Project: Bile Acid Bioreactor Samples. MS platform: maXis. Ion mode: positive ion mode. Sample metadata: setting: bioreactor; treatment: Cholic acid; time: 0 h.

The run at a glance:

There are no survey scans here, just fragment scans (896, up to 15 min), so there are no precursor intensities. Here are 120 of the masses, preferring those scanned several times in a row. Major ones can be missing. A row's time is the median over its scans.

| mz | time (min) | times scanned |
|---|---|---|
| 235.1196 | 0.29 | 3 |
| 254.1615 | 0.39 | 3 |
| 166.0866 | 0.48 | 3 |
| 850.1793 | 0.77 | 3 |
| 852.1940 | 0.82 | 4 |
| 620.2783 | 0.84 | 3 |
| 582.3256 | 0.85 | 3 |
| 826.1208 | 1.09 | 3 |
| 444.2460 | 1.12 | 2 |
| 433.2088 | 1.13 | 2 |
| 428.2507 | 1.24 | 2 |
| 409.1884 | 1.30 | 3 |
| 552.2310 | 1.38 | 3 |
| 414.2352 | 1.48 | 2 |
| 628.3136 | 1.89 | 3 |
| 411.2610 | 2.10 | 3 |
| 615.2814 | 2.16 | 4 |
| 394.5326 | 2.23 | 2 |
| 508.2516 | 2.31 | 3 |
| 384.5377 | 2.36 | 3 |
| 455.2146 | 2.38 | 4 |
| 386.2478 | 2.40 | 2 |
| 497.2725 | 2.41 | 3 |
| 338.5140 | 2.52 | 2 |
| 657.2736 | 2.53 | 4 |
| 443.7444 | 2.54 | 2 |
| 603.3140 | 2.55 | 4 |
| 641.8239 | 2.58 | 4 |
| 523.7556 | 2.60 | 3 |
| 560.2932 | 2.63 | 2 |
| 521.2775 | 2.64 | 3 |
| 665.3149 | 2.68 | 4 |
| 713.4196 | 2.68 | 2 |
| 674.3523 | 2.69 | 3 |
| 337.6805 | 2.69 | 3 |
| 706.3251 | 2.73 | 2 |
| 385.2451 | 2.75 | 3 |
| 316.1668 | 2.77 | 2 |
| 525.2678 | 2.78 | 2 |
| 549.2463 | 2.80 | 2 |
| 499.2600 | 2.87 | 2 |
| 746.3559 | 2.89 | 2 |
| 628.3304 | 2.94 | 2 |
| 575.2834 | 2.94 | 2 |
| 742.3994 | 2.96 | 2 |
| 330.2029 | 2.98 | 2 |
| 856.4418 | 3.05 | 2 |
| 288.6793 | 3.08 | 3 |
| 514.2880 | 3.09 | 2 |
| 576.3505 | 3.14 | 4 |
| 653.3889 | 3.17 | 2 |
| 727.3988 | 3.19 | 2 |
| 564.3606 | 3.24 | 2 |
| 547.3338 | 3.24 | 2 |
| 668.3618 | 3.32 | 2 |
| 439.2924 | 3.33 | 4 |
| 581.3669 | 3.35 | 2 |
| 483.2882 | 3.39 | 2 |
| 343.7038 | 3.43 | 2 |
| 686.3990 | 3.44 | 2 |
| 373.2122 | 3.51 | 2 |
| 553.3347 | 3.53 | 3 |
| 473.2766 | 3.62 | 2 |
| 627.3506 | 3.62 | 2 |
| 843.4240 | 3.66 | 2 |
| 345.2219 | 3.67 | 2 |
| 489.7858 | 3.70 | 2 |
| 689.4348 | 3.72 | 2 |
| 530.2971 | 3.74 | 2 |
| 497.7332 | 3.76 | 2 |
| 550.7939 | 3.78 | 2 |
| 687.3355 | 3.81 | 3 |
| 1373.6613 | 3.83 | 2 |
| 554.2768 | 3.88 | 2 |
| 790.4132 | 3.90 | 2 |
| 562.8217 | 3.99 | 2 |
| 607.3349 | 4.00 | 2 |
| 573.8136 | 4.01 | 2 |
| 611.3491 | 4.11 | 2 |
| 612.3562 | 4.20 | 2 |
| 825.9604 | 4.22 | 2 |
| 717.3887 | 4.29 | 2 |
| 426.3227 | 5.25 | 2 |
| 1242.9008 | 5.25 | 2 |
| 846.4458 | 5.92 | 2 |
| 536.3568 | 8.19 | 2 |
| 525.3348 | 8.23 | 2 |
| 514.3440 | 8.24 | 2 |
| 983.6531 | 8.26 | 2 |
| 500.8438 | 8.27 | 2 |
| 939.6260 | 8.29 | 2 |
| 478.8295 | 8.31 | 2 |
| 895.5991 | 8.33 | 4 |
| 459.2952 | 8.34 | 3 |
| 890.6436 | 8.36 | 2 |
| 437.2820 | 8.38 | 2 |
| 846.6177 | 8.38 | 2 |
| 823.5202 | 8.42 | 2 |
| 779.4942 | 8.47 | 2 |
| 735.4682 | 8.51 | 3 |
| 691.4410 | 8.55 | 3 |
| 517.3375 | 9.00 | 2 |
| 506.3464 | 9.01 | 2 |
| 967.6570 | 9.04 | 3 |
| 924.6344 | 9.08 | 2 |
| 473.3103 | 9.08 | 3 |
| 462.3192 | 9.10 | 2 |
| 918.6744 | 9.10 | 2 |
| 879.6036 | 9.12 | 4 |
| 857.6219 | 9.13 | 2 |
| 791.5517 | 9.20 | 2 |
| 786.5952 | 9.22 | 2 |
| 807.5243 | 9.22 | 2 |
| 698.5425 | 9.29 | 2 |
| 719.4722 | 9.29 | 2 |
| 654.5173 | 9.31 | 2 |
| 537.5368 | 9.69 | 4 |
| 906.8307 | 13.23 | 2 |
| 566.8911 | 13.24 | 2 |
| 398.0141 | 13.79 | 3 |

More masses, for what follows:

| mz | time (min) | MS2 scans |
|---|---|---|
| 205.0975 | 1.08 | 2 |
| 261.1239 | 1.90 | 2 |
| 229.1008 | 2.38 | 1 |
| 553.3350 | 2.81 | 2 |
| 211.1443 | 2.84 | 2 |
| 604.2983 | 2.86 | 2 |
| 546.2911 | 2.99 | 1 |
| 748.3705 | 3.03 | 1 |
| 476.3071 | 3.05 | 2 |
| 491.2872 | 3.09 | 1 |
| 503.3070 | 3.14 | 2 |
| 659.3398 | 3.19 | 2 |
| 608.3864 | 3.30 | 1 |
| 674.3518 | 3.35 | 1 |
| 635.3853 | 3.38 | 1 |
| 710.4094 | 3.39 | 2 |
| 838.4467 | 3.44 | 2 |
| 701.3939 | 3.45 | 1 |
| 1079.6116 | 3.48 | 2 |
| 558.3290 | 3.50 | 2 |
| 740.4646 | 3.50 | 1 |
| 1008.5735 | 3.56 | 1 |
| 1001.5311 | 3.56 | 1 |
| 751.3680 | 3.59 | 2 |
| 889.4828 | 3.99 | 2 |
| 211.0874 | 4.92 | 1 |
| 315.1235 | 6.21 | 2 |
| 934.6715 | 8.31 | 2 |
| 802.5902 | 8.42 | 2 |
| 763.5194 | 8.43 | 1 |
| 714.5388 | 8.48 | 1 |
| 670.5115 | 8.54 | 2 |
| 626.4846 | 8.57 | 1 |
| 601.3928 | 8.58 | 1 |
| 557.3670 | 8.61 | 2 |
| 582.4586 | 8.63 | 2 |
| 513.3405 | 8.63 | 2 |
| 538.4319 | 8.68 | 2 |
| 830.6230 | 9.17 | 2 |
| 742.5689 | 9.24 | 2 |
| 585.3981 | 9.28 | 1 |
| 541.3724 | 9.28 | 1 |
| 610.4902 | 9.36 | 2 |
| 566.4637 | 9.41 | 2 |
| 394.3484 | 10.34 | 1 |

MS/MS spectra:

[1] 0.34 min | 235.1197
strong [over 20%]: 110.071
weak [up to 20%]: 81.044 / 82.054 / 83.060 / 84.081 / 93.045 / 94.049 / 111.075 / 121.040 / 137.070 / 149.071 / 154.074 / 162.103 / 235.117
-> [M+H]+ of C11H14N4O2. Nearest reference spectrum Cyclo(his-pro), O=C1NC(Cc2cnc[nH]2)C(=O)N2CCCC12; the fit is partial, so an isomer is as likely. Belongs to Organic acids and derivatives > Carboxylic acids and derivatives.
Peaks:
  235.117 = C11H15N4O2+ (precursor)
  162.103 = C9H12N3+ (C2H3NO2 lost)
  149.071 = C8H9N2O+ (C3H6N2O lost)
  137.070 = C7H9N2O+ (C4H6N2O lost)
  121.040 = C6H5N2O+
  110.071 = C5H8N3+
  93.045 = C5H5N2+
  83.060 = C4H7N2+
  81.044 = C4H5N2+

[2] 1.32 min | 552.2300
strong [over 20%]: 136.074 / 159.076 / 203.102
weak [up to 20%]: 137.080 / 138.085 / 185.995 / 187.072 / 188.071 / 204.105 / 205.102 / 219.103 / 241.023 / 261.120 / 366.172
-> Tentatively CC(NC(=O)C(N)CC(=O)O)C(=O)NC(Cc1ccc(O)cc1)C(=O)N1CCCC1C(=O)NC(CO)C(=O)O or a related isomer (C24H33N5O10, [M+H]+). (p = 0.54). Class: Polypeptides.
Peaks:
  219.103 = C13H15O3+
  205.102 = C16H13+
  203.102 = C8H15N2O4+
  188.071 = C11H10NO2+
  187.072 = C7H11N2O4+
  159.076 = C6H11N2O3+
  136.074 = C8H10NO+

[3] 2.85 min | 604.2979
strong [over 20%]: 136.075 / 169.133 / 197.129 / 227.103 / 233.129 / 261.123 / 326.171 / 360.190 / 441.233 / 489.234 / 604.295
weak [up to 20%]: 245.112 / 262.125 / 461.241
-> [M+H]+ of C29H41N5O9; probably beta-casochemotide-1, CC(C)C(NC(=O)C1CCCN1C(=O)C(N)Cc1ccc(O)cc1)C(=O)NC(CCC(=O)O)C(=O)N1CCCC1C(=O)O or a near isomer. (p = 0.74). Class: Polypeptides.
Peaks:
  604.295 = C29H42N5O9+ (precursor)
  489.234 = C24H33N4O7+
  261.123 = C14H17N2O3+
  245.112 = C10H17N2O5+
  233.129 = C13H17N2O2+
  227.103 = C10H15N2O4+
  197.129 = C10H17N2O2+
  169.133 = C9H17N2O+
  136.075 = C8H10NO+

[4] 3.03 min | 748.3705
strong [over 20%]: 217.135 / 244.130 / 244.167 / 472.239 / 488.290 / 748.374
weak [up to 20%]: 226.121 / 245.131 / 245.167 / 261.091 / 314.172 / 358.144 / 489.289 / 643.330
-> [M+H]+ of C35H53N7O9S; probably CSCCC(NC(=O)C(N)CCC(=O)O)C(=O)N1CCCC1C(=O)NC(Cc1ccccc1)C(=O)N1CCCC1C(=O)NC(CCCCN)C(=O)O or a near isomer. (p = 0.73) Class: Polypeptides.

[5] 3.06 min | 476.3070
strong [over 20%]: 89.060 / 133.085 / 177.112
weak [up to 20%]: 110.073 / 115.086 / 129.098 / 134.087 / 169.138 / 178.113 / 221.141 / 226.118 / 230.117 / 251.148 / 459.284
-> Likely decaethylene glycol, OCCOCCOCCOCCOCCOCCOCCOCCOCCOCCO (C20H42O11, [M+NH4]+). (p = 0.83). Class: Organooxygen compounds.
Peaks:
  459.284 = C20H43O11+ (NH3 lost)
  251.148 = C11H23O6+
  230.117 = C14H16NO2+
  177.112 = C8H17O4+
  133.085 = C6H13O3+
  89.060 = C4H9O2+
Possible structures for C20H42O11 [M+NH4]+ (probability):
  83% decaethylene glycol, OCCOCCOCCOCCOCCOCCOCCOCCOCCOCCO
  17% not listed

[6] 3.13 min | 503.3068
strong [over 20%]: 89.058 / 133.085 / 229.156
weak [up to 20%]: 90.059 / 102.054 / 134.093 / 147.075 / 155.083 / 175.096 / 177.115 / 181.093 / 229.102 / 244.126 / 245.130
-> Likely undecaethylene glycol, OCCOCCOCCOCCOCCOCCOCCOCCOCCOCCOCCO (C22H46O12, [M+H]+). (p = 0.83). Class: Organooxygen compounds.
Peaks:
  245.130 = C19H17+
  229.156 = C16H21O+
  229.102 = C18H13+
  175.096 = C8H15O4+
  133.085 = C6H13O3+
  89.058 = C4H9O2+
Possible structures for C22H46O12 [M+H]+ (probability):
  83% undecaethylene glycol, OCCOCCOCCOCCOCCOCCOCCOCCOCCOCCOCCO
  17% not listed

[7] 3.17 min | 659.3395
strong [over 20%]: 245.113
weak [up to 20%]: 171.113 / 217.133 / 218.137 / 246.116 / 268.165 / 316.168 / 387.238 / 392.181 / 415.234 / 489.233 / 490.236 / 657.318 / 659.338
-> [M+H]+ of C32H46N6O9; probably CC(NC(=O)C(N)C(C)C)C(=O)N1CCCC1C(=O)NC(Cc1ccccc1)C(=O)N1CCCC1C(=O)NC(CCC(=O)O)C(=O)O or a near isomer. (p = 0.80). Class: Carboxylic acids and derivatives.
Peaks:
  659.338 = C32H47N6O9+ (precursor)
  268.165 = C13H22N3O3+
  217.133 = C13H17N2O+

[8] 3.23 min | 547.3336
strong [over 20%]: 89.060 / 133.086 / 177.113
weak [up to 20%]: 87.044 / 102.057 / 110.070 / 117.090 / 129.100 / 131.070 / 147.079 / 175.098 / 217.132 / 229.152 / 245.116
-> Likely dodecaethylene glycol, OCCOCCOCCOCCOCCOCCOCCOCCOCCOCCOCCOCCO (C24H50O13, [M+H]+). (p = 0.83). Class: Organooxygen compounds.
Peaks:
  245.116 = C15H17O3+
  177.113 = C8H17O4+
  175.098 = C8H15O4+
  147.079 = C10H11O+
  133.086 = C6H13O3+
  131.070 = C6H11O3+
  117.090 = C6H13O2+
  89.060 = C4H9O2+
  87.044 = C4H7O2+
Possible structures for C24H50O13 [M+H]+ (probability):
  83% dodecaethylene glycol, OCCOCCOCCOCCOCCOCCOCCOCCOCCOCCOCCOCCO
  4% OCCOCCOCCOCCOCCOCCCCOCCOCCOCCOCCOCCOO
  13% not listed

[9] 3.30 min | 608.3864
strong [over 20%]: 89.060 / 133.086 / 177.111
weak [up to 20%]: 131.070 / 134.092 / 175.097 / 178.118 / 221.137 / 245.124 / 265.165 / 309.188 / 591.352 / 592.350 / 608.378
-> Formula C26H54O14, ion [M+NH4]+. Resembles HO-PEG13-OH (OCCOCCOCCOCCOCCOCCOCCOCCOCCOCCOCCOCCOCCO) but not peak for peak; possibly an isomer.
Peaks:
  608.378 = C26H58NO14+ (precursor)
  591.352 = C26H55O14+ (NH3 lost)
  265.165 = C12H25O6+
  221.137 = C10H21O5+
  177.111 = C8H17O4+
  133.086 = C6H13O3+
  89.060 = C4H9O2+

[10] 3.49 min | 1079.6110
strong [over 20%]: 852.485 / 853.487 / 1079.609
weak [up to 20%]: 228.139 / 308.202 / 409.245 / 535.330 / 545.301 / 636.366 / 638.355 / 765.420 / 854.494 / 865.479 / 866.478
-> Tentatively CCC(C)C(NC(=O)C(N)CC(N)=O)C(=O)N1CCCC1C(=O)N1CCCC1C(=O)NC(CC(C)C)C(=O)NC(C(=O)NC(CCC(N)=O)C(=O)NC(C(=O)N1CCCC1C(=O)NC(C(=O)O)C(C)C)C(C)O)C(C)O or a related isomer (C49H82N12O15, [M+H]+). (p = 0.50). Class: Polypeptides.
Possible structures for C49H82N12O15 [M+H]+ (probability):
  34% CCC(C)C(NC(=O)C(N)CC(N)=O)C(=O)N1CCCC1C(=O)N1CCCC1C(=O)NC(CC(C)C)C(=O)NC(C(=O)NC(CCC(N)=O)C(=O)NC(C(=O)N1CCCC1C(=O)NC(C(=O)O)C(C)C)C(C)O)C(C)O
  3% CC(C)CC(NC(=O)C1CCCN1C(=O)C1CCCN1C(=O)C(CC(C)C)NC(=O)C(N)CC(N)=O)C(=O)NC(C(=O)NC(CCC(N)=O)C(=O)NC(C(=O)N1CCCC1C(=O)NC(C(=O)O)C(C)C)C(C)O)C(C)O (in silico)
  63% not listed

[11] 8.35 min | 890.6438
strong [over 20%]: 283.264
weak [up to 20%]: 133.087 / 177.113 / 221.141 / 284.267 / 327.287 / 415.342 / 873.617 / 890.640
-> [M+NH4]+ of C44H88O16; probably CCCCCCCCCCCCCCCC(=O)OCCOCCOCCOCCOCCOCCOCCOCCOCCOCCOCCOCCOCCOCCO or a near isomer. (p = 0.72).
Peaks:
  890.640 = C44H92NO16+ (precursor)
  283.264 = C18H35O2+
  177.113 = C8H17O4+
  133.087 = C6H13O3+

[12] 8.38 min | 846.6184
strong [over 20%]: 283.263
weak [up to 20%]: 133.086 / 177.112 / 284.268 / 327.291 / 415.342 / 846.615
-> [M+NH4]+ of C42H84O15; probably CCCCCCCCCCCCCCCC(=O)OCCOCCOCCOCCOCCOCCOCCOCCOCCOCCOCCOCCOCCO or a near isomer. (p = 0.73). Class: Fatty Acyls.
Peaks:
  846.615 = C42H88NO15+ (precursor)
  283.263 = C18H35O2+
  177.112 = C8H17O4+
  133.086 = C6H13O3+

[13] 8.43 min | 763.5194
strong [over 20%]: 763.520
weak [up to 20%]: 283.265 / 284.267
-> [M+Na]+ of C38H76O13; probably CCCCCCCCCCCCCCCC(=O)OCCOCCOCCOCCOCCOCCOCCOCCOCCOCCOCCO or a near isomer. (p = 0.73).
Peaks:
  763.520 = C38H76NaO13+ (precursor)
  283.265 = C18H35O2+

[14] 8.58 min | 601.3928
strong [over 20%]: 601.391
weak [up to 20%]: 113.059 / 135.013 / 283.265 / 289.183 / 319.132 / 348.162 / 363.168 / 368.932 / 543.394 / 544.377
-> Tentatively CCCCCCCCCCCCCCCC(=O)OCCOCCOCCOCCOCCOCCOCC(=O)O or a related isomer (C30H58O10, [M+Na]+). This scan alone may not settle the call. (p = 0.67).
Peaks:
  601.391 = C30H58NaO10+ (precursor)
  543.394 = C30H55O8+
  363.168 = C16H27O9+
  283.265 = C18H35O2+

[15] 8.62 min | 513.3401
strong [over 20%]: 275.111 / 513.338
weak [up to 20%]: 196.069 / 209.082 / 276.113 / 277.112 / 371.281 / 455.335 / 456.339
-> [M+Na]+ of C26H50O8; probably CCCCCCCCCCCCCCCC(=O)OCCOCCOCCOCCOCC(=O)O or a near isomer. (p = 0.77). Class: Carboxylic acids and derivatives.
Peaks:
  513.338 = C26H50NaO8+ (precursor)
  371.281 = C21H39O5+
  209.082 = C11H13O4+

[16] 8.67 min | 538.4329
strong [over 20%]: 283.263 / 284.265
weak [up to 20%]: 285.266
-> [M+NH4]+ of C28H56O8; probably CCCCCCCCCCCCCCCC(=O)OCCOCCOCCOCCOCCOCCO or a near isomer. (p = 0.77). Class: Fatty Acyls.
Peaks:
  283.263 = C18H35O2+

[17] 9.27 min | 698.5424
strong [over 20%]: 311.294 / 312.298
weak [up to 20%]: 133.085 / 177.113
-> [M+NH4]+ of C36H72O11; probably CCCCCCCCCCCCCCCCCC(=O)OCCOCCOCCOCCOCCOCCOCCOCCOCCO or a near isomer. (p = 0.70). Class: Fatty Acyls.
Peaks:
  311.294 = C20H39O2+

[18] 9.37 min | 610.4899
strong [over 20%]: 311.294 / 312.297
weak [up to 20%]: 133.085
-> Tentatively CCCCCCCCCCCCCCCCCC(=O)OCCOCCOCCOCCOCCOCCOCCO or a related isomer (C32H64O9, [M+NH4]+). (p = 0.58). Class: Fatty Acyls.
Peaks:
  311.294 = C20H39O2+

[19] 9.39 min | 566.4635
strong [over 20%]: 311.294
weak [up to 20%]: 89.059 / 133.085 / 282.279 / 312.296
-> [M+NH4]+ of C30H60O8; probably CCCCCCCCCCCCCCCCCC(=O)OCCOCCOCCOCCOCCOCCO or a near isomer. (p = 0.71). Class: Fatty Acyls.
Peaks:
  311.294 = C20H39O2+

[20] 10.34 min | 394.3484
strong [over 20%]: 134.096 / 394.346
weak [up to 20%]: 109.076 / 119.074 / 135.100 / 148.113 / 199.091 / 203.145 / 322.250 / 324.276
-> [M+H]+ of C28H43N; best candidate, uncertain: DODPA, CC(C)(C)CC(C)(C)c1ccc(Nc2ccc(C(C)(C)CC(C)(C)C)cc2)cc1. (p = 0.54). Class: Benzene and substituted derivatives.
Peaks:
  394.346 = C28H44N+ (precursor)
  322.250 = C23H32N+ (C5H12 lost)
  148.113 = C10H14N+
  134.096 = C9H12N+
Possible structures for C28H43N [M+H]+ (probability):
  54% DODPA, CC(C)(C)CC(C)(C)c1ccc(Nc2ccc(C(C)(C)CC(C)(C)C)cc2)cc1
  4% CCCCCC(C)(C)c1ccc(Nc2ccc(C(C)(C)CCCCC)cc2)cc1
  42% not listed

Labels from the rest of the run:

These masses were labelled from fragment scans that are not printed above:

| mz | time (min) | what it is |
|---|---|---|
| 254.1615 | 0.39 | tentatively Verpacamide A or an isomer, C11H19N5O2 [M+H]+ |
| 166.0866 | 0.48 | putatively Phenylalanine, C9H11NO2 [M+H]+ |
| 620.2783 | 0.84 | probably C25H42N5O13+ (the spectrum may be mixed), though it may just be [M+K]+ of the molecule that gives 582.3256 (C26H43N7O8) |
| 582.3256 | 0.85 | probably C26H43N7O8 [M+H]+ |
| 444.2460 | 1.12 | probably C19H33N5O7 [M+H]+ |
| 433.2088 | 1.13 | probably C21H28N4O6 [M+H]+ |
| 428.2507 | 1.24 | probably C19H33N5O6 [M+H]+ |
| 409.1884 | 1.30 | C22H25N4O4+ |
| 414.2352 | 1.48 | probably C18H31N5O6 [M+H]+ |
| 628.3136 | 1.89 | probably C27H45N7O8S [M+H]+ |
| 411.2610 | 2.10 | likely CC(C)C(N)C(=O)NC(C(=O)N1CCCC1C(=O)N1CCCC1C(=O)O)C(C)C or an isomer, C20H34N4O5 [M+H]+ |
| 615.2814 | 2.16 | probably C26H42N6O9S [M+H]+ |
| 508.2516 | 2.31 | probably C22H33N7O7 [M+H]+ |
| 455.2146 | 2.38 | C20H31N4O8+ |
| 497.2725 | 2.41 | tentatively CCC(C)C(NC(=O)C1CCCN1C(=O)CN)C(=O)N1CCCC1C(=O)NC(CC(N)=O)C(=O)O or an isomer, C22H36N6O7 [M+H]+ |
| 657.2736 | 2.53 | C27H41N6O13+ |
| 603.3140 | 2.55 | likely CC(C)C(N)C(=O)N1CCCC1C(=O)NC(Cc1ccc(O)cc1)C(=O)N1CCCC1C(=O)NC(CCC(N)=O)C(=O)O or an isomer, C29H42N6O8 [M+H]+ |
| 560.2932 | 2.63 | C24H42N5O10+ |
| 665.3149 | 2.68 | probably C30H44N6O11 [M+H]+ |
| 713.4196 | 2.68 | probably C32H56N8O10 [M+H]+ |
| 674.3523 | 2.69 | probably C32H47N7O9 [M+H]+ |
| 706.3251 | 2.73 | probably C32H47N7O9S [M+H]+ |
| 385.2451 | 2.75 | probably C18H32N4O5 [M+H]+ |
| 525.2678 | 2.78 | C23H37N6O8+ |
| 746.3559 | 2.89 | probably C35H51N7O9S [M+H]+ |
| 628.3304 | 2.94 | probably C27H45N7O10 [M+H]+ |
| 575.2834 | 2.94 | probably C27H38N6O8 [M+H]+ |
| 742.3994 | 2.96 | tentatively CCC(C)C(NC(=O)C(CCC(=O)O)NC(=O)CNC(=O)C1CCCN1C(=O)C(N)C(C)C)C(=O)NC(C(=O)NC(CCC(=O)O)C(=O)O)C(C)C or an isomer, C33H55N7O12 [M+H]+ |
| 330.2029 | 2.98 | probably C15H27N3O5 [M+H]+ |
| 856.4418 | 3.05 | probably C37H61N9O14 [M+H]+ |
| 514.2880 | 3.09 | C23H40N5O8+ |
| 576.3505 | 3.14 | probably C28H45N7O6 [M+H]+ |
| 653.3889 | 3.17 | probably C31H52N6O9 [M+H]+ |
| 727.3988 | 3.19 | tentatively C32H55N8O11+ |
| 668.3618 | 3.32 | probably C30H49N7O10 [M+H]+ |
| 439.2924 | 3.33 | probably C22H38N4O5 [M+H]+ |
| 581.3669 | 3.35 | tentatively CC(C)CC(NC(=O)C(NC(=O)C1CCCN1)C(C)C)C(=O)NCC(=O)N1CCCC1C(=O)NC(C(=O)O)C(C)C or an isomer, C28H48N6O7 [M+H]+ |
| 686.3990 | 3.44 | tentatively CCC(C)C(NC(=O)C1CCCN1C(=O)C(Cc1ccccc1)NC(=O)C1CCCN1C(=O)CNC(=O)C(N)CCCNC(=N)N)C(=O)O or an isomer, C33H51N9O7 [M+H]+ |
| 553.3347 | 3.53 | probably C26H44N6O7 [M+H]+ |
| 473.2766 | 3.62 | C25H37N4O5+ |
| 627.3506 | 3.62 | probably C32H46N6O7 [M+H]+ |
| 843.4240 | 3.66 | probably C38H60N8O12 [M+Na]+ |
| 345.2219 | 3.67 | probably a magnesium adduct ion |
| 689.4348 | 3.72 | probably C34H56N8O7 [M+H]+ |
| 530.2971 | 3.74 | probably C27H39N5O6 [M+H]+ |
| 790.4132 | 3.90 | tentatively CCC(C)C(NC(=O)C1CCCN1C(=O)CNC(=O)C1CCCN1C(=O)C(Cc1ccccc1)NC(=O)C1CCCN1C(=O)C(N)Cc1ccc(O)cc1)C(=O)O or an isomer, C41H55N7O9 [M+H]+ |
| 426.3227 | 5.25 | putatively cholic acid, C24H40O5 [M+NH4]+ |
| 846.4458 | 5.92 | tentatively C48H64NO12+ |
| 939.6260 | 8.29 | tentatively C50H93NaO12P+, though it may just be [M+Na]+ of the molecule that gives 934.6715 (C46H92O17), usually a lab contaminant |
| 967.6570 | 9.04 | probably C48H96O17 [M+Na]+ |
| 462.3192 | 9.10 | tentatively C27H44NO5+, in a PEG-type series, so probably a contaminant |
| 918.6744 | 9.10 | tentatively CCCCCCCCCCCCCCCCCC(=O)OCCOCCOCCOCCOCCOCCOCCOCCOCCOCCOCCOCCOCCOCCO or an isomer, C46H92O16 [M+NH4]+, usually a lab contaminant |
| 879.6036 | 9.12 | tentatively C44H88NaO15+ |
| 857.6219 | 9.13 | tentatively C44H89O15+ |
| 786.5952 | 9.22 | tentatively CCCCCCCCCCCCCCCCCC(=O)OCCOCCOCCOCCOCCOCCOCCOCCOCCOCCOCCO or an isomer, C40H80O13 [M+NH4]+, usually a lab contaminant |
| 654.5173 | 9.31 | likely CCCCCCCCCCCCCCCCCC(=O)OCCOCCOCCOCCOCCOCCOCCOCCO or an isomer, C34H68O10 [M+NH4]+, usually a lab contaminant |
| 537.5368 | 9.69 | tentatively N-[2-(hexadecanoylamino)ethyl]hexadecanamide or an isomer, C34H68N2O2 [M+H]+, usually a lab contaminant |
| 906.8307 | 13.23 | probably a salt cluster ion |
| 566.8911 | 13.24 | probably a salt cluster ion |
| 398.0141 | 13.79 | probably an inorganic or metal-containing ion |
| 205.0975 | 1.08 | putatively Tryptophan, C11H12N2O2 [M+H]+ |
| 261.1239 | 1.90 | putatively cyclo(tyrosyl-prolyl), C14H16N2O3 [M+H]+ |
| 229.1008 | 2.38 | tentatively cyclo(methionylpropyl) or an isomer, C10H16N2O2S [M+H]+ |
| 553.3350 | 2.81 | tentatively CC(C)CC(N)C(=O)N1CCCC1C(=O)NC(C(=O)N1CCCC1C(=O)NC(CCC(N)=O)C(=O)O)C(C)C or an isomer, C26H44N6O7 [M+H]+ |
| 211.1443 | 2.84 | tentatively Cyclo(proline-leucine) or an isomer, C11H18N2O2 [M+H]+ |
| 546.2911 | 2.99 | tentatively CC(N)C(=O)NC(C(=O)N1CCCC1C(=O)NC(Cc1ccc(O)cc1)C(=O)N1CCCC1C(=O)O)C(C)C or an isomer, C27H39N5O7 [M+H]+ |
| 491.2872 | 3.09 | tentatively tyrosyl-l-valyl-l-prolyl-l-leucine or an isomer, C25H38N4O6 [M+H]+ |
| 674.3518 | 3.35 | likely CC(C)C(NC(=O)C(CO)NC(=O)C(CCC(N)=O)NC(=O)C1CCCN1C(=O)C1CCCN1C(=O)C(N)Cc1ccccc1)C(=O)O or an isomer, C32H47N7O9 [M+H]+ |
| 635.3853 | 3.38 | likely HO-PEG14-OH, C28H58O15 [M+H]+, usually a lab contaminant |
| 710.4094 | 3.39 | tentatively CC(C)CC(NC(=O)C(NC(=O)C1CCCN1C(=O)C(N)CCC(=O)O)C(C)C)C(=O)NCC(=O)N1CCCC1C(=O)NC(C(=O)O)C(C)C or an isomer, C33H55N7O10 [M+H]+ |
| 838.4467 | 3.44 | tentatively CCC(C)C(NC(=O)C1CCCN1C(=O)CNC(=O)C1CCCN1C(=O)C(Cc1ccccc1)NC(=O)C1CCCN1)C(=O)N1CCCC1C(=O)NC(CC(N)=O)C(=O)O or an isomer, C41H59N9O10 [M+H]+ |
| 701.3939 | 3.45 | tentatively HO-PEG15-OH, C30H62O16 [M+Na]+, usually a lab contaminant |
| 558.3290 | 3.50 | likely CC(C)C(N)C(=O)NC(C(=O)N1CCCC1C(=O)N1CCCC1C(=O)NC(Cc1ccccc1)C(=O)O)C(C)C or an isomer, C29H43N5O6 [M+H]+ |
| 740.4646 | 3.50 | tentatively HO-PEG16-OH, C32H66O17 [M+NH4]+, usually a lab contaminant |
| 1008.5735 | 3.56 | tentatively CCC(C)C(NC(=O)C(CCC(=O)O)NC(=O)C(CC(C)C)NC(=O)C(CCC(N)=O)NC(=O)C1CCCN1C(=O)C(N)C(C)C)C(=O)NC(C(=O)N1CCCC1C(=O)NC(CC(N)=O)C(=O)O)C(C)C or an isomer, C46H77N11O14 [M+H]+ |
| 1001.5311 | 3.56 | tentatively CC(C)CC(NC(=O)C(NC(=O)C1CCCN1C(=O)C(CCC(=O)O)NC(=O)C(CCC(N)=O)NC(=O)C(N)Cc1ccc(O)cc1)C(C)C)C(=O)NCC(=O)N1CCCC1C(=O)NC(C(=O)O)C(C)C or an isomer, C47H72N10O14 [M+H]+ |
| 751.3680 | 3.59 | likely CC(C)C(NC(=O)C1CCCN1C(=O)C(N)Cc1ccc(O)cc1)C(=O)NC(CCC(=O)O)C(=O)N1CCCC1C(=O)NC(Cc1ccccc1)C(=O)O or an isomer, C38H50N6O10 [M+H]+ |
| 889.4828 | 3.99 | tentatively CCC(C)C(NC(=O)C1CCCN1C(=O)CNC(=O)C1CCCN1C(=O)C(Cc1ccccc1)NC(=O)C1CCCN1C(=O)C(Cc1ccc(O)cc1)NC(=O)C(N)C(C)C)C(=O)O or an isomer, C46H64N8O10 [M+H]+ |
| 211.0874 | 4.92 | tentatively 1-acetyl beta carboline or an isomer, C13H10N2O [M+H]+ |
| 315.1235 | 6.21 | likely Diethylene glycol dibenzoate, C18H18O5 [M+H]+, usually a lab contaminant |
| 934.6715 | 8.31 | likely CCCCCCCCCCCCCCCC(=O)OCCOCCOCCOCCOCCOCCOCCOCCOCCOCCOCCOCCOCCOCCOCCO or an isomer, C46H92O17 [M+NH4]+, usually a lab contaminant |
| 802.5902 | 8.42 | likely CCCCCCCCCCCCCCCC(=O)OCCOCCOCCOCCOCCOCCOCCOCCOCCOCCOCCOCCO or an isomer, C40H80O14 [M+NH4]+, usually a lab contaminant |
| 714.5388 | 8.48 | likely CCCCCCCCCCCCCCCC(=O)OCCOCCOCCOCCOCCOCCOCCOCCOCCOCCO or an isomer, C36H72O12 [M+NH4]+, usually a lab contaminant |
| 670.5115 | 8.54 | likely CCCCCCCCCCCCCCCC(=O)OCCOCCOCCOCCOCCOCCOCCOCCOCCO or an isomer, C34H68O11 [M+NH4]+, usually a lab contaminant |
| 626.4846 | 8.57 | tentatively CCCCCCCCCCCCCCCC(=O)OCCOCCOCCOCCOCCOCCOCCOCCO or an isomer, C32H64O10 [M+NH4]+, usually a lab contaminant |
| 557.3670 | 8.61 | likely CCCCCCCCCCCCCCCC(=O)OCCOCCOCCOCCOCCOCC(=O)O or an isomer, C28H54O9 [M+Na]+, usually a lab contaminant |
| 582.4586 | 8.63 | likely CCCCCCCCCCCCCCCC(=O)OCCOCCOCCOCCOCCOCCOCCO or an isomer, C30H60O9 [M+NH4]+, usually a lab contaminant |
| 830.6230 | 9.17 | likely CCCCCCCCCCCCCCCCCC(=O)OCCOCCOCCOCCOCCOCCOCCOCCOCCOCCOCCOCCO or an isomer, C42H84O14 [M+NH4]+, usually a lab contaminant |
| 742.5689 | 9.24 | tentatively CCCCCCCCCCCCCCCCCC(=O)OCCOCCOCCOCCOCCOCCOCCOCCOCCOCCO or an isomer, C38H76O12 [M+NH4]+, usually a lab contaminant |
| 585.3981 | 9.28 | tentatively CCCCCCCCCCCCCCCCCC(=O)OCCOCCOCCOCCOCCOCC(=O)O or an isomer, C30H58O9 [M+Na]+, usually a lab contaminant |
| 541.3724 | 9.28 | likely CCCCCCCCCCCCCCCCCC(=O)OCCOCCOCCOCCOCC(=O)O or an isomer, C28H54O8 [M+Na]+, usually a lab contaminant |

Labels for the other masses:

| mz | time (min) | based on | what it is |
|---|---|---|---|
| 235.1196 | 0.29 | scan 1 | tentatively Cyclo(his-pro) or an isomer, C11H14N4O2 [M+H]+ |
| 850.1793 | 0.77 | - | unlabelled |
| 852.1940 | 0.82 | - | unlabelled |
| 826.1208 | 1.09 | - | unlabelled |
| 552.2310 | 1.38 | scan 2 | tentatively CC(NC(=O)C(N)CC(=O)O)C(=O)NC(Cc1ccc(O)cc1)C(=O)N1CCCC1C(=O)NC(CO)C(=O)O or an isomer, C24H33N5O10 [M+H]+ |
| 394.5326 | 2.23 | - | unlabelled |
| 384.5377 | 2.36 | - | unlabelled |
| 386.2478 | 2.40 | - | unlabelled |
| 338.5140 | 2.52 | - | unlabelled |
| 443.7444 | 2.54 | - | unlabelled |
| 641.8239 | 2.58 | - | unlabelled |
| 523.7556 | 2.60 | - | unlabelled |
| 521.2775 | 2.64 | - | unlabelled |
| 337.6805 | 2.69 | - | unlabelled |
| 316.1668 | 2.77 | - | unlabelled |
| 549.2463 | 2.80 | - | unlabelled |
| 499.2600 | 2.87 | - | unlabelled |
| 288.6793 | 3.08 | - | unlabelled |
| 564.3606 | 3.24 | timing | probably [M+NH4]+ of the molecule that gives 547.3338 (likely dodecaethylene glycol), usually a lab contaminant |
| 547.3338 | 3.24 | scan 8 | likely dodecaethylene glycol, C24H50O13 [M+H]+, usually a lab contaminant |
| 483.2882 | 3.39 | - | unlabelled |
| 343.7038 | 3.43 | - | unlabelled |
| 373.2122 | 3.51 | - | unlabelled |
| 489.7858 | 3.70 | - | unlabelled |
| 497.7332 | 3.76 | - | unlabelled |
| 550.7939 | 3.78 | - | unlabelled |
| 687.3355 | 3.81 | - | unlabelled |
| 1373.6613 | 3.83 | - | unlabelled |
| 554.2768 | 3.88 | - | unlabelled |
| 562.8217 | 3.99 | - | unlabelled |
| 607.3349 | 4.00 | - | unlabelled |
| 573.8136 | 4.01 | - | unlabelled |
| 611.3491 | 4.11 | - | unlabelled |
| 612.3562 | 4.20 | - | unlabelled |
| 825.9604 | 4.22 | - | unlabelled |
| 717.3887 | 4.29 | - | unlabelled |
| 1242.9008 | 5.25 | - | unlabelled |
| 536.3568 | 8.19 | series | probably a PEG-type polymer or detergent, one of a series 44.026 Da apart in neutral mass |
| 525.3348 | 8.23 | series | probably a PEG-type polymer or detergent, one of a series 44.026 Da apart in neutral mass |
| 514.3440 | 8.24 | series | probably a PEG-type polymer or detergent, one of a series 44.026 Da apart in neutral mass |
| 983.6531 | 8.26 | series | probably a PEG-type polymer or detergent, one of a series 44.026 Da apart in neutral mass |
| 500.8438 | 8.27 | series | probably a PEG-type polymer or detergent, one of a series 44.026 Da apart in neutral mass |
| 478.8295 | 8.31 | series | probably a PEG-type polymer or detergent, one of a series 44.026 Da apart in neutral mass |
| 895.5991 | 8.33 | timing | probably [M+Na]+ of the molecule that gives 890.6436 (C44H88O16), usually a lab contaminant |
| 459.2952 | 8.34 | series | probably a PEG-type polymer or detergent, one of a series 44.026 Da apart in neutral mass |
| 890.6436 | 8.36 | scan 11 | likely CCCCCCCCCCCCCCCC(=O)OCCOCCOCCOCCOCCOCCOCCOCCOCCOCCOCCOCCOCCOCCO or an isomer, C44H88O16 [M+NH4]+, usually a lab contaminant |
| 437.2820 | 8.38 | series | probably a PEG-type polymer or detergent, one of a series 44.026 Da apart in neutral mass |
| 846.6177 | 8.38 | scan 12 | likely CCCCCCCCCCCCCCCC(=O)OCCOCCOCCOCCOCCOCCOCCOCCOCCOCCOCCOCCOCCO or an isomer, C42H84O15 [M+NH4]+, usually a lab contaminant |
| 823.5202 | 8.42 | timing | probably [M+K]+ of the molecule that gives 802.5902 (C40H80O14), usually a lab contaminant |
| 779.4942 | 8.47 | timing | probably [M+K]+ of the molecule that gives 763.5194 (C38H76O13), usually a lab contaminant |
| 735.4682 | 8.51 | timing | probably [M+K]+ of the molecule that gives 714.5388 (C36H72O12), usually a lab contaminant |
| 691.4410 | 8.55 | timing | probably [M+K]+ of the molecule that gives 670.5115 (C34H68O11), usually a lab contaminant |
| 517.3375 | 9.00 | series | probably a PEG-type polymer or detergent, one of a series 44.026 Da apart in neutral mass |
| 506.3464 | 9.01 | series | probably a PEG-type polymer or detergent, one of a series 44.026 Da apart in neutral mass |
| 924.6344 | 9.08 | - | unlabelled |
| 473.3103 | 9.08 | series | probably a PEG-type polymer or detergent, one of a series 44.026 Da apart in neutral mass |
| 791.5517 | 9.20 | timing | probably [M+Na]+ of the molecule that gives 786.5952 (C40H80O13), usually a lab contaminant |
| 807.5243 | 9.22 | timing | probably [M+K]+ of the molecule that gives 786.5952 (C40H80O13), usually a lab contaminant |
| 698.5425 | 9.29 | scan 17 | likely CCCCCCCCCCCCCCCCCC(=O)OCCOCCOCCOCCOCCOCCOCCOCCOCCO or an isomer, C36H72O11 [M+NH4]+, usually a lab contaminant |
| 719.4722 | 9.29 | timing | probably [M+K]+ of the molecule that gives 698.5425 (C36H72O11), usually a lab contaminant |
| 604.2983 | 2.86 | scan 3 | likely beta-casochemotide-1 or an isomer, C29H41N5O9 [M+H]+ |
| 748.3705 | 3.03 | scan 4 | likely CSCCC(NC(=O)C(N)CCC(=O)O)C(=O)N1CCCC1C(=O)NC(Cc1ccccc1)C(=O)N1CCCC1C(=O)NC(CCCCN)C(=O)O or an isomer, C35H53N7O9S [M+H]+ |
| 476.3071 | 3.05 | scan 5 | likely decaethylene glycol, C20H42O11 [M+NH4]+, usually a lab contaminant |
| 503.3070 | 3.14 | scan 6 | likely undecaethylene glycol, C22H46O12 [M+H]+, usually a lab contaminant |
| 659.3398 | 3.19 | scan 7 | likely CC(NC(=O)C(N)C(C)C)C(=O)N1CCCC1C(=O)NC(Cc1ccccc1)C(=O)N1CCCC1C(=O)NC(CCC(=O)O)C(=O)O or an isomer, C32H46N6O9 [M+H]+ |
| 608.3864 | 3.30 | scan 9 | tentatively HO-PEG13-OH or an isomer, C26H54O14 [M+NH4]+, usually a lab contaminant |
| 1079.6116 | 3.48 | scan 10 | tentatively CCC(C)C(NC(=O)C(N)CC(N)=O)C(=O)N1CCCC1C(=O)N1CCCC1C(=O)NC(CC(C)C)C(=O)NC(C(=O)NC(CCC(N)=O)C(=O)NC(C(=O)N1CCCC1C(=O)NC(C(=O)O)C(C)C)C(C)O)C(C)O or an isomer, C49H82N12O15 [M+H]+ |
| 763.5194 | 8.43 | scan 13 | likely CCCCCCCCCCCCCCCC(=O)OCCOCCOCCOCCOCCOCCOCCOCCOCCOCCOCCO or an isomer, C38H76O13 [M+Na]+, usually a lab contaminant |
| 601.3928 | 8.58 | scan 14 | tentatively CCCCCCCCCCCCCCCC(=O)OCCOCCOCCOCCOCCOCCOCC(=O)O or an isomer, C30H58O10 [M+Na]+, usually a lab contaminant |
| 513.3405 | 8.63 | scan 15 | likely CCCCCCCCCCCCCCCC(=O)OCCOCCOCCOCCOCC(=O)O or an isomer, C26H50O8 [M+Na]+, usually a lab contaminant |
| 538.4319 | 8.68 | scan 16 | likely CCCCCCCCCCCCCCCC(=O)OCCOCCOCCOCCOCCOCCO or an isomer, C28H56O8 [M+NH4]+, usually a lab contaminant |
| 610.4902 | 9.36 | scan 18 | tentatively CCCCCCCCCCCCCCCCCC(=O)OCCOCCOCCOCCOCCOCCOCCO or an isomer, C32H64O9 [M+NH4]+, usually a lab contaminant |
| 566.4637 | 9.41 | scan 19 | likely CCCCCCCCCCCCCCCCCC(=O)OCCOCCOCCOCCOCCOCCO or an isomer, C30H60O8 [M+NH4]+, usually a lab contaminant |
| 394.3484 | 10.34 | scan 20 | tentatively DODPA, C28H43N [M+H]+, usually a lab contaminant |

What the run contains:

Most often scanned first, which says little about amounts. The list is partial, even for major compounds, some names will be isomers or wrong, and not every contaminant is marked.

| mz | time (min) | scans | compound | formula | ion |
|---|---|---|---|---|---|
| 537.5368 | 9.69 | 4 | tentatively N-[2-(hexadecanoylamino)ethyl]hexadecanamide or an isomer, usually a lab contaminant | C34H68N2O2 | [M+H]+ |
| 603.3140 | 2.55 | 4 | likely CC(C)C(N)C(=O)N1CCCC1C(=O)NC(Cc1ccc(O)cc1)C(=O)N1CCCC1C(=O)NC(CCC(N)=O)C(=O)O or an isomer | C29H42N6O8 | [M+H]+ |
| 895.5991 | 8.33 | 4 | likely CCCCCCCCCCCCCCCC(=O)OCCOCCOCCOCCOCCOCCOCCOCCOCCOCCOCCOCCOCCOCCO or an isomer, usually a lab contaminant | C44H88O16 | probably [M+Na]+ |
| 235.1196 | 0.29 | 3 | tentatively Cyclo(his-pro) or an isomer | C11H14N4O2 | [M+H]+ |
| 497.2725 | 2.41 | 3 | tentatively CCC(C)C(NC(=O)C1CCCN1C(=O)CN)C(=O)N1CCCC1C(=O)NC(CC(N)=O)C(=O)O or an isomer | C22H36N6O7 | [M+H]+ |
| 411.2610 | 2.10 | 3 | likely CC(C)C(N)C(=O)NC(C(=O)N1CCCC1C(=O)N1CCCC1C(=O)O)C(C)C or an isomer | C20H34N4O5 | [M+H]+ |
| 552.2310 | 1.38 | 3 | tentatively CC(NC(=O)C(N)CC(=O)O)C(=O)NC(Cc1ccc(O)cc1)C(=O)N1CCCC1C(=O)NC(CO)C(=O)O or an isomer | C24H33N5O10 | [M+H]+ |
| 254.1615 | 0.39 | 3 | tentatively Verpacamide A or an isomer | C11H19N5O2 | [M+H]+ |
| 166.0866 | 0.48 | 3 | putatively Phenylalanine | C9H11NO2 | [M+H]+ |
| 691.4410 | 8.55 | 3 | likely CCCCCCCCCCCCCCCC(=O)OCCOCCOCCOCCOCCOCCOCCOCCOCCO or an isomer, usually a lab contaminant | C34H68O11 | probably [M+K]+ |
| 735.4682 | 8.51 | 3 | likely CCCCCCCCCCCCCCCC(=O)OCCOCCOCCOCCOCCOCCOCCOCCOCCOCCO or an isomer, usually a lab contaminant | C36H72O12 | probably [M+K]+ |
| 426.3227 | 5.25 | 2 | putatively cholic acid | C24H40O5 | [M+NH4]+ |
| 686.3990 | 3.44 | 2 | tentatively CCC(C)C(NC(=O)C1CCCN1C(=O)C(Cc1ccccc1)NC(=O)C1CCCN1C(=O)CNC(=O)C(N)CCCNC(=N)N)C(=O)O or an isomer | C33H51N9O7 | [M+H]+ |
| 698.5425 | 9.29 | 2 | likely CCCCCCCCCCCCCCCCCC(=O)OCCOCCOCCOCCOCCOCCOCCOCCOCCO or an isomer, usually a lab contaminant | C36H72O11 | [M+NH4]+ |
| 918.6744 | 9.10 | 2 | tentatively CCCCCCCCCCCCCCCCCC(=O)OCCOCCOCCOCCOCCOCCOCCOCCOCCOCCOCCOCCOCCOCCO or an isomer, usually a lab contaminant | C46H92O16 | [M+NH4]+ |
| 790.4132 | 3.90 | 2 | tentatively CCC(C)C(NC(=O)C1CCCN1C(=O)CNC(=O)C1CCCN1C(=O)C(Cc1ccccc1)NC(=O)C1CCCN1C(=O)C(N)Cc1ccc(O)cc1)C(=O)O or an isomer | C41H55N7O9 | [M+H]+ |
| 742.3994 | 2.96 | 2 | tentatively CCC(C)C(NC(=O)C(CCC(=O)O)NC(=O)CNC(=O)C1CCCN1C(=O)C(N)C(C)C)C(=O)NC(C(=O)NC(CCC(=O)O)C(=O)O)C(C)C or an isomer | C33H55N7O12 | [M+H]+ |
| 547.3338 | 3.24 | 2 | likely dodecaethylene glycol, usually a lab contaminant | C24H50O13 | [M+H]+ |
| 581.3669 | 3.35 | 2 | tentatively CC(C)CC(NC(=O)C(NC(=O)C1CCCN1)C(C)C)C(=O)NCC(=O)N1CCCC1C(=O)NC(C(=O)O)C(C)C or an isomer | C28H48N6O7 | [M+H]+ |
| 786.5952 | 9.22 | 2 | tentatively CCCCCCCCCCCCCCCCCC(=O)OCCOCCOCCOCCOCCOCCOCCOCCOCCOCCOCCO or an isomer, usually a lab contaminant | C40H80O13 | [M+NH4]+ |
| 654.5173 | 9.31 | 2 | likely CCCCCCCCCCCCCCCCCC(=O)OCCOCCOCCOCCOCCOCCOCCOCCO or an isomer, usually a lab contaminant | C34H68O10 | [M+NH4]+ |
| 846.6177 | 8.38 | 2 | likely CCCCCCCCCCCCCCCC(=O)OCCOCCOCCOCCOCCOCCOCCOCCOCCOCCOCCOCCOCCO or an isomer, usually a lab contaminant | C42H84O15 | [M+NH4]+ |
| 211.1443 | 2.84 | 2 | tentatively Cyclo(proline-leucine) or an isomer | C11H18N2O2 | [M+H]+ |
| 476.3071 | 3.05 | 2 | likely decaethylene glycol, usually a lab contaminant | C20H42O11 | [M+NH4]+ |
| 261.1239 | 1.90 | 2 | putatively cyclo(tyrosyl-prolyl) | C14H16N2O3 | [M+H]+ |
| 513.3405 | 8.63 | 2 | likely CCCCCCCCCCCCCCCC(=O)OCCOCCOCCOCCOCC(=O)O or an isomer, usually a lab contaminant | C26H50O8 | [M+Na]+ |
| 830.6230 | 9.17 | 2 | likely CCCCCCCCCCCCCCCCCC(=O)OCCOCCOCCOCCOCCOCCOCCOCCOCCOCCOCCOCCO or an isomer, usually a lab contaminant | C42H84O14 | [M+NH4]+ |
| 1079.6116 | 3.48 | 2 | tentatively CCC(C)C(NC(=O)C(N)CC(N)=O)C(=O)N1CCCC1C(=O)N1CCCC1C(=O)NC(CC(C)C)C(=O)NC(C(=O)NC(CCC(N)=O)C(=O)NC(C(=O)N1CCCC1C(=O)NC(C(=O)O)C(C)C)C(C)O)C(C)O or an isomer | C49H82N12O15 | [M+H]+ |
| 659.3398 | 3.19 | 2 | likely CC(NC(=O)C(N)C(C)C)C(=O)N1CCCC1C(=O)NC(Cc1ccccc1)C(=O)N1CCCC1C(=O)NC(CCC(=O)O)C(=O)O or an isomer | C32H46N6O9 | [M+H]+ |
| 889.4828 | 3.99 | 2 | tentatively CCC(C)C(NC(=O)C1CCCN1C(=O)CNC(=O)C1CCCN1C(=O)C(Cc1ccccc1)NC(=O)C1CCCN1C(=O)C(Cc1ccc(O)cc1)NC(=O)C(N)C(C)C)C(=O)O or an isomer | C46H64N8O10 | [M+H]+ |
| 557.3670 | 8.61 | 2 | likely CCCCCCCCCCCCCCCC(=O)OCCOCCOCCOCCOCCOCC(=O)O or an isomer, usually a lab contaminant | C28H54O9 | [M+Na]+ |
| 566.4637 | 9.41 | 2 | likely CCCCCCCCCCCCCCCCCC(=O)OCCOCCOCCOCCOCCOCCO or an isomer, usually a lab contaminant | C30H60O8 | [M+NH4]+ |
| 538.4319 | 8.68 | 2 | likely CCCCCCCCCCCCCCCC(=O)OCCOCCOCCOCCOCCOCCO or an isomer, usually a lab contaminant | C28H56O8 | [M+NH4]+ |
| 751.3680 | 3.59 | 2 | likely CC(C)C(NC(=O)C1CCCN1C(=O)C(N)Cc1ccc(O)cc1)C(=O)NC(CCC(=O)O)C(=O)N1CCCC1C(=O)NC(Cc1ccccc1)C(=O)O or an isomer | C38H50N6O10 | [M+H]+ |
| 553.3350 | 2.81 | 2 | tentatively CC(C)CC(N)C(=O)N1CCCC1C(=O)NC(C(=O)N1CCCC1C(=O)NC(CCC(N)=O)C(=O)O)C(C)C or an isomer | C26H44N6O7 | [M+H]+ |
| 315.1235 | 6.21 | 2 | likely Diethylene glycol dibenzoate, usually a lab contaminant | C18H18O5 | [M+H]+ |
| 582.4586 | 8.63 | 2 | likely CCCCCCCCCCCCCCCC(=O)OCCOCCOCCOCCOCCOCCOCCO or an isomer, usually a lab contaminant | C30H60O9 | [M+NH4]+ |
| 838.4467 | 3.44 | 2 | tentatively CCC(C)C(NC(=O)C1CCCN1C(=O)CNC(=O)C1CCCN1C(=O)C(Cc1ccccc1)NC(=O)C1CCCN1)C(=O)N1CCCC1C(=O)NC(CC(N)=O)C(=O)O or an isomer | C41H59N9O10 | [M+H]+ |
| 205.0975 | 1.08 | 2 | putatively Tryptophan | C11H12N2O2 | [M+H]+ |
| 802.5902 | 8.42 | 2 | likely CCCCCCCCCCCCCCCC(=O)OCCOCCOCCOCCOCCOCCOCCOCCOCCOCCOCCOCCO or an isomer, usually a lab contaminant | C40H80O14 | [M+NH4]+ |
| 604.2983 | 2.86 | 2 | likely beta-casochemotide-1 or an isomer | C29H41N5O9 | [M+H]+ |
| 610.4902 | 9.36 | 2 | tentatively CCCCCCCCCCCCCCCCCC(=O)OCCOCCOCCOCCOCCOCCOCCO or an isomer, usually a lab contaminant | C32H64O9 | [M+NH4]+ |
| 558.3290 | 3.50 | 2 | likely CC(C)C(N)C(=O)NC(C(=O)N1CCCC1C(=O)N1CCCC1C(=O)NC(Cc1ccccc1)C(=O)O)C(C)C or an isomer | C29H43N5O6 | [M+H]+ |
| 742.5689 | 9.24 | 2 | tentatively CCCCCCCCCCCCCCCCCC(=O)OCCOCCOCCOCCOCCOCCOCCOCCOCCOCCO or an isomer, usually a lab contaminant | C38H76O12 | [M+NH4]+ |
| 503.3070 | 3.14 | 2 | likely undecaethylene glycol, usually a lab contaminant | C22H46O12 | [M+H]+ |
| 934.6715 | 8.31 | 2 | likely CCCCCCCCCCCCCCCC(=O)OCCOCCOCCOCCOCCOCCOCCOCCOCCOCCOCCOCCOCCOCCOCCO or an isomer, usually a lab contaminant | C46H92O17 | [M+NH4]+ |
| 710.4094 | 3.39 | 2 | tentatively CC(C)CC(NC(=O)C(NC(=O)C1CCCN1C(=O)C(N)CCC(=O)O)C(C)C)C(=O)NCC(=O)N1CCCC1C(=O)NC(C(=O)O)C(C)C or an isomer | C33H55N7O10 | [M+H]+ |
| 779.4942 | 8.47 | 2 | likely CCCCCCCCCCCCCCCC(=O)OCCOCCOCCOCCOCCOCCOCCOCCOCCOCCOCCO or an isomer, usually a lab contaminant | C38H76O13 | probably [M+K]+ |
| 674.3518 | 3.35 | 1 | likely CC(C)C(NC(=O)C(CO)NC(=O)C(CCC(N)=O)NC(=O)C1CCCN1C(=O)C1CCCN1C(=O)C(N)Cc1ccccc1)C(=O)O or an isomer | C32H47N7O9 | [M+H]+ |
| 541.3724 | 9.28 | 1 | likely CCCCCCCCCCCCCCCCCC(=O)OCCOCCOCCOCCOCC(=O)O or an isomer, usually a lab contaminant | C28H54O8 | [M+Na]+ |
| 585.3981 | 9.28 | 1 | tentatively CCCCCCCCCCCCCCCCCC(=O)OCCOCCOCCOCCOCCOCC(=O)O or an isomer, usually a lab contaminant | C30H58O9 | [M+Na]+ |
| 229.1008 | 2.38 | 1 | tentatively cyclo(methionylpropyl) or an isomer | C10H16N2O2S | [M+H]+ |
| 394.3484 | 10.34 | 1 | tentatively DODPA, usually a lab contaminant | C28H43N | [M+H]+ |
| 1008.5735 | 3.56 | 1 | tentatively CCC(C)C(NC(=O)C(CCC(=O)O)NC(=O)C(CC(C)C)NC(=O)C(CCC(N)=O)NC(=O)C1CCCN1C(=O)C(N)C(C)C)C(=O)NC(C(=O)N1CCCC1C(=O)NC(CC(N)=O)C(=O)O)C(C)C or an isomer | C46H77N11O14 | [M+H]+ |
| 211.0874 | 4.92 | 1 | tentatively 1-acetyl beta carboline or an isomer | C13H10N2O | [M+H]+ |
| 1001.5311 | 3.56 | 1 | tentatively CC(C)CC(NC(=O)C(NC(=O)C1CCCN1C(=O)C(CCC(=O)O)NC(=O)C(CCC(N)=O)NC(=O)C(N)Cc1ccc(O)cc1)C(C)C)C(=O)NCC(=O)N1CCCC1C(=O)NC(C(=O)O)C(C)C or an isomer | C47H72N10O14 | [M+H]+ |
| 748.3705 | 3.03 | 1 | likely CSCCC(NC(=O)C(N)CCC(=O)O)C(=O)N1CCCC1C(=O)NC(Cc1ccccc1)C(=O)N1CCCC1C(=O)NC(CCCCN)C(=O)O or an isomer | C35H53N7O9S | [M+H]+ |
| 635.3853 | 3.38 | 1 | likely HO-PEG14-OH, usually a lab contaminant | C28H58O15 | [M+H]+ |
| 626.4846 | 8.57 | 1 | tentatively CCCCCCCCCCCCCCCC(=O)OCCOCCOCCOCCOCCOCCOCCOCCO or an isomer, usually a lab contaminant | C32H64O10 | [M+NH4]+ |
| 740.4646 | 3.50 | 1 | tentatively HO-PEG16-OH, usually a lab contaminant | C32H66O17 | [M+NH4]+ |
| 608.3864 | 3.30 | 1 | tentatively HO-PEG13-OH or an isomer, usually a lab contaminant | C26H54O14 | [M+NH4]+ |
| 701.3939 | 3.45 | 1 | tentatively HO-PEG15-OH, usually a lab contaminant | C30H62O16 | [M+Na]+ |
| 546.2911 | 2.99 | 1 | tentatively CC(N)C(=O)NC(C(=O)N1CCCC1C(=O)NC(Cc1ccc(O)cc1)C(=O)N1CCCC1C(=O)O)C(C)C or an isomer | C27H39N5O7 | [M+H]+ |
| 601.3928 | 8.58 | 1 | tentatively CCCCCCCCCCCCCCCC(=O)OCCOCCOCCOCCOCCOCCOCC(=O)O or an isomer, usually a lab contaminant | C30H58O10 | [M+Na]+ |
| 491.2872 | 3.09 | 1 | tentatively tyrosyl-l-valyl-l-prolyl-l-leucine or an isomer | C25H38N4O6 | [M+H]+ |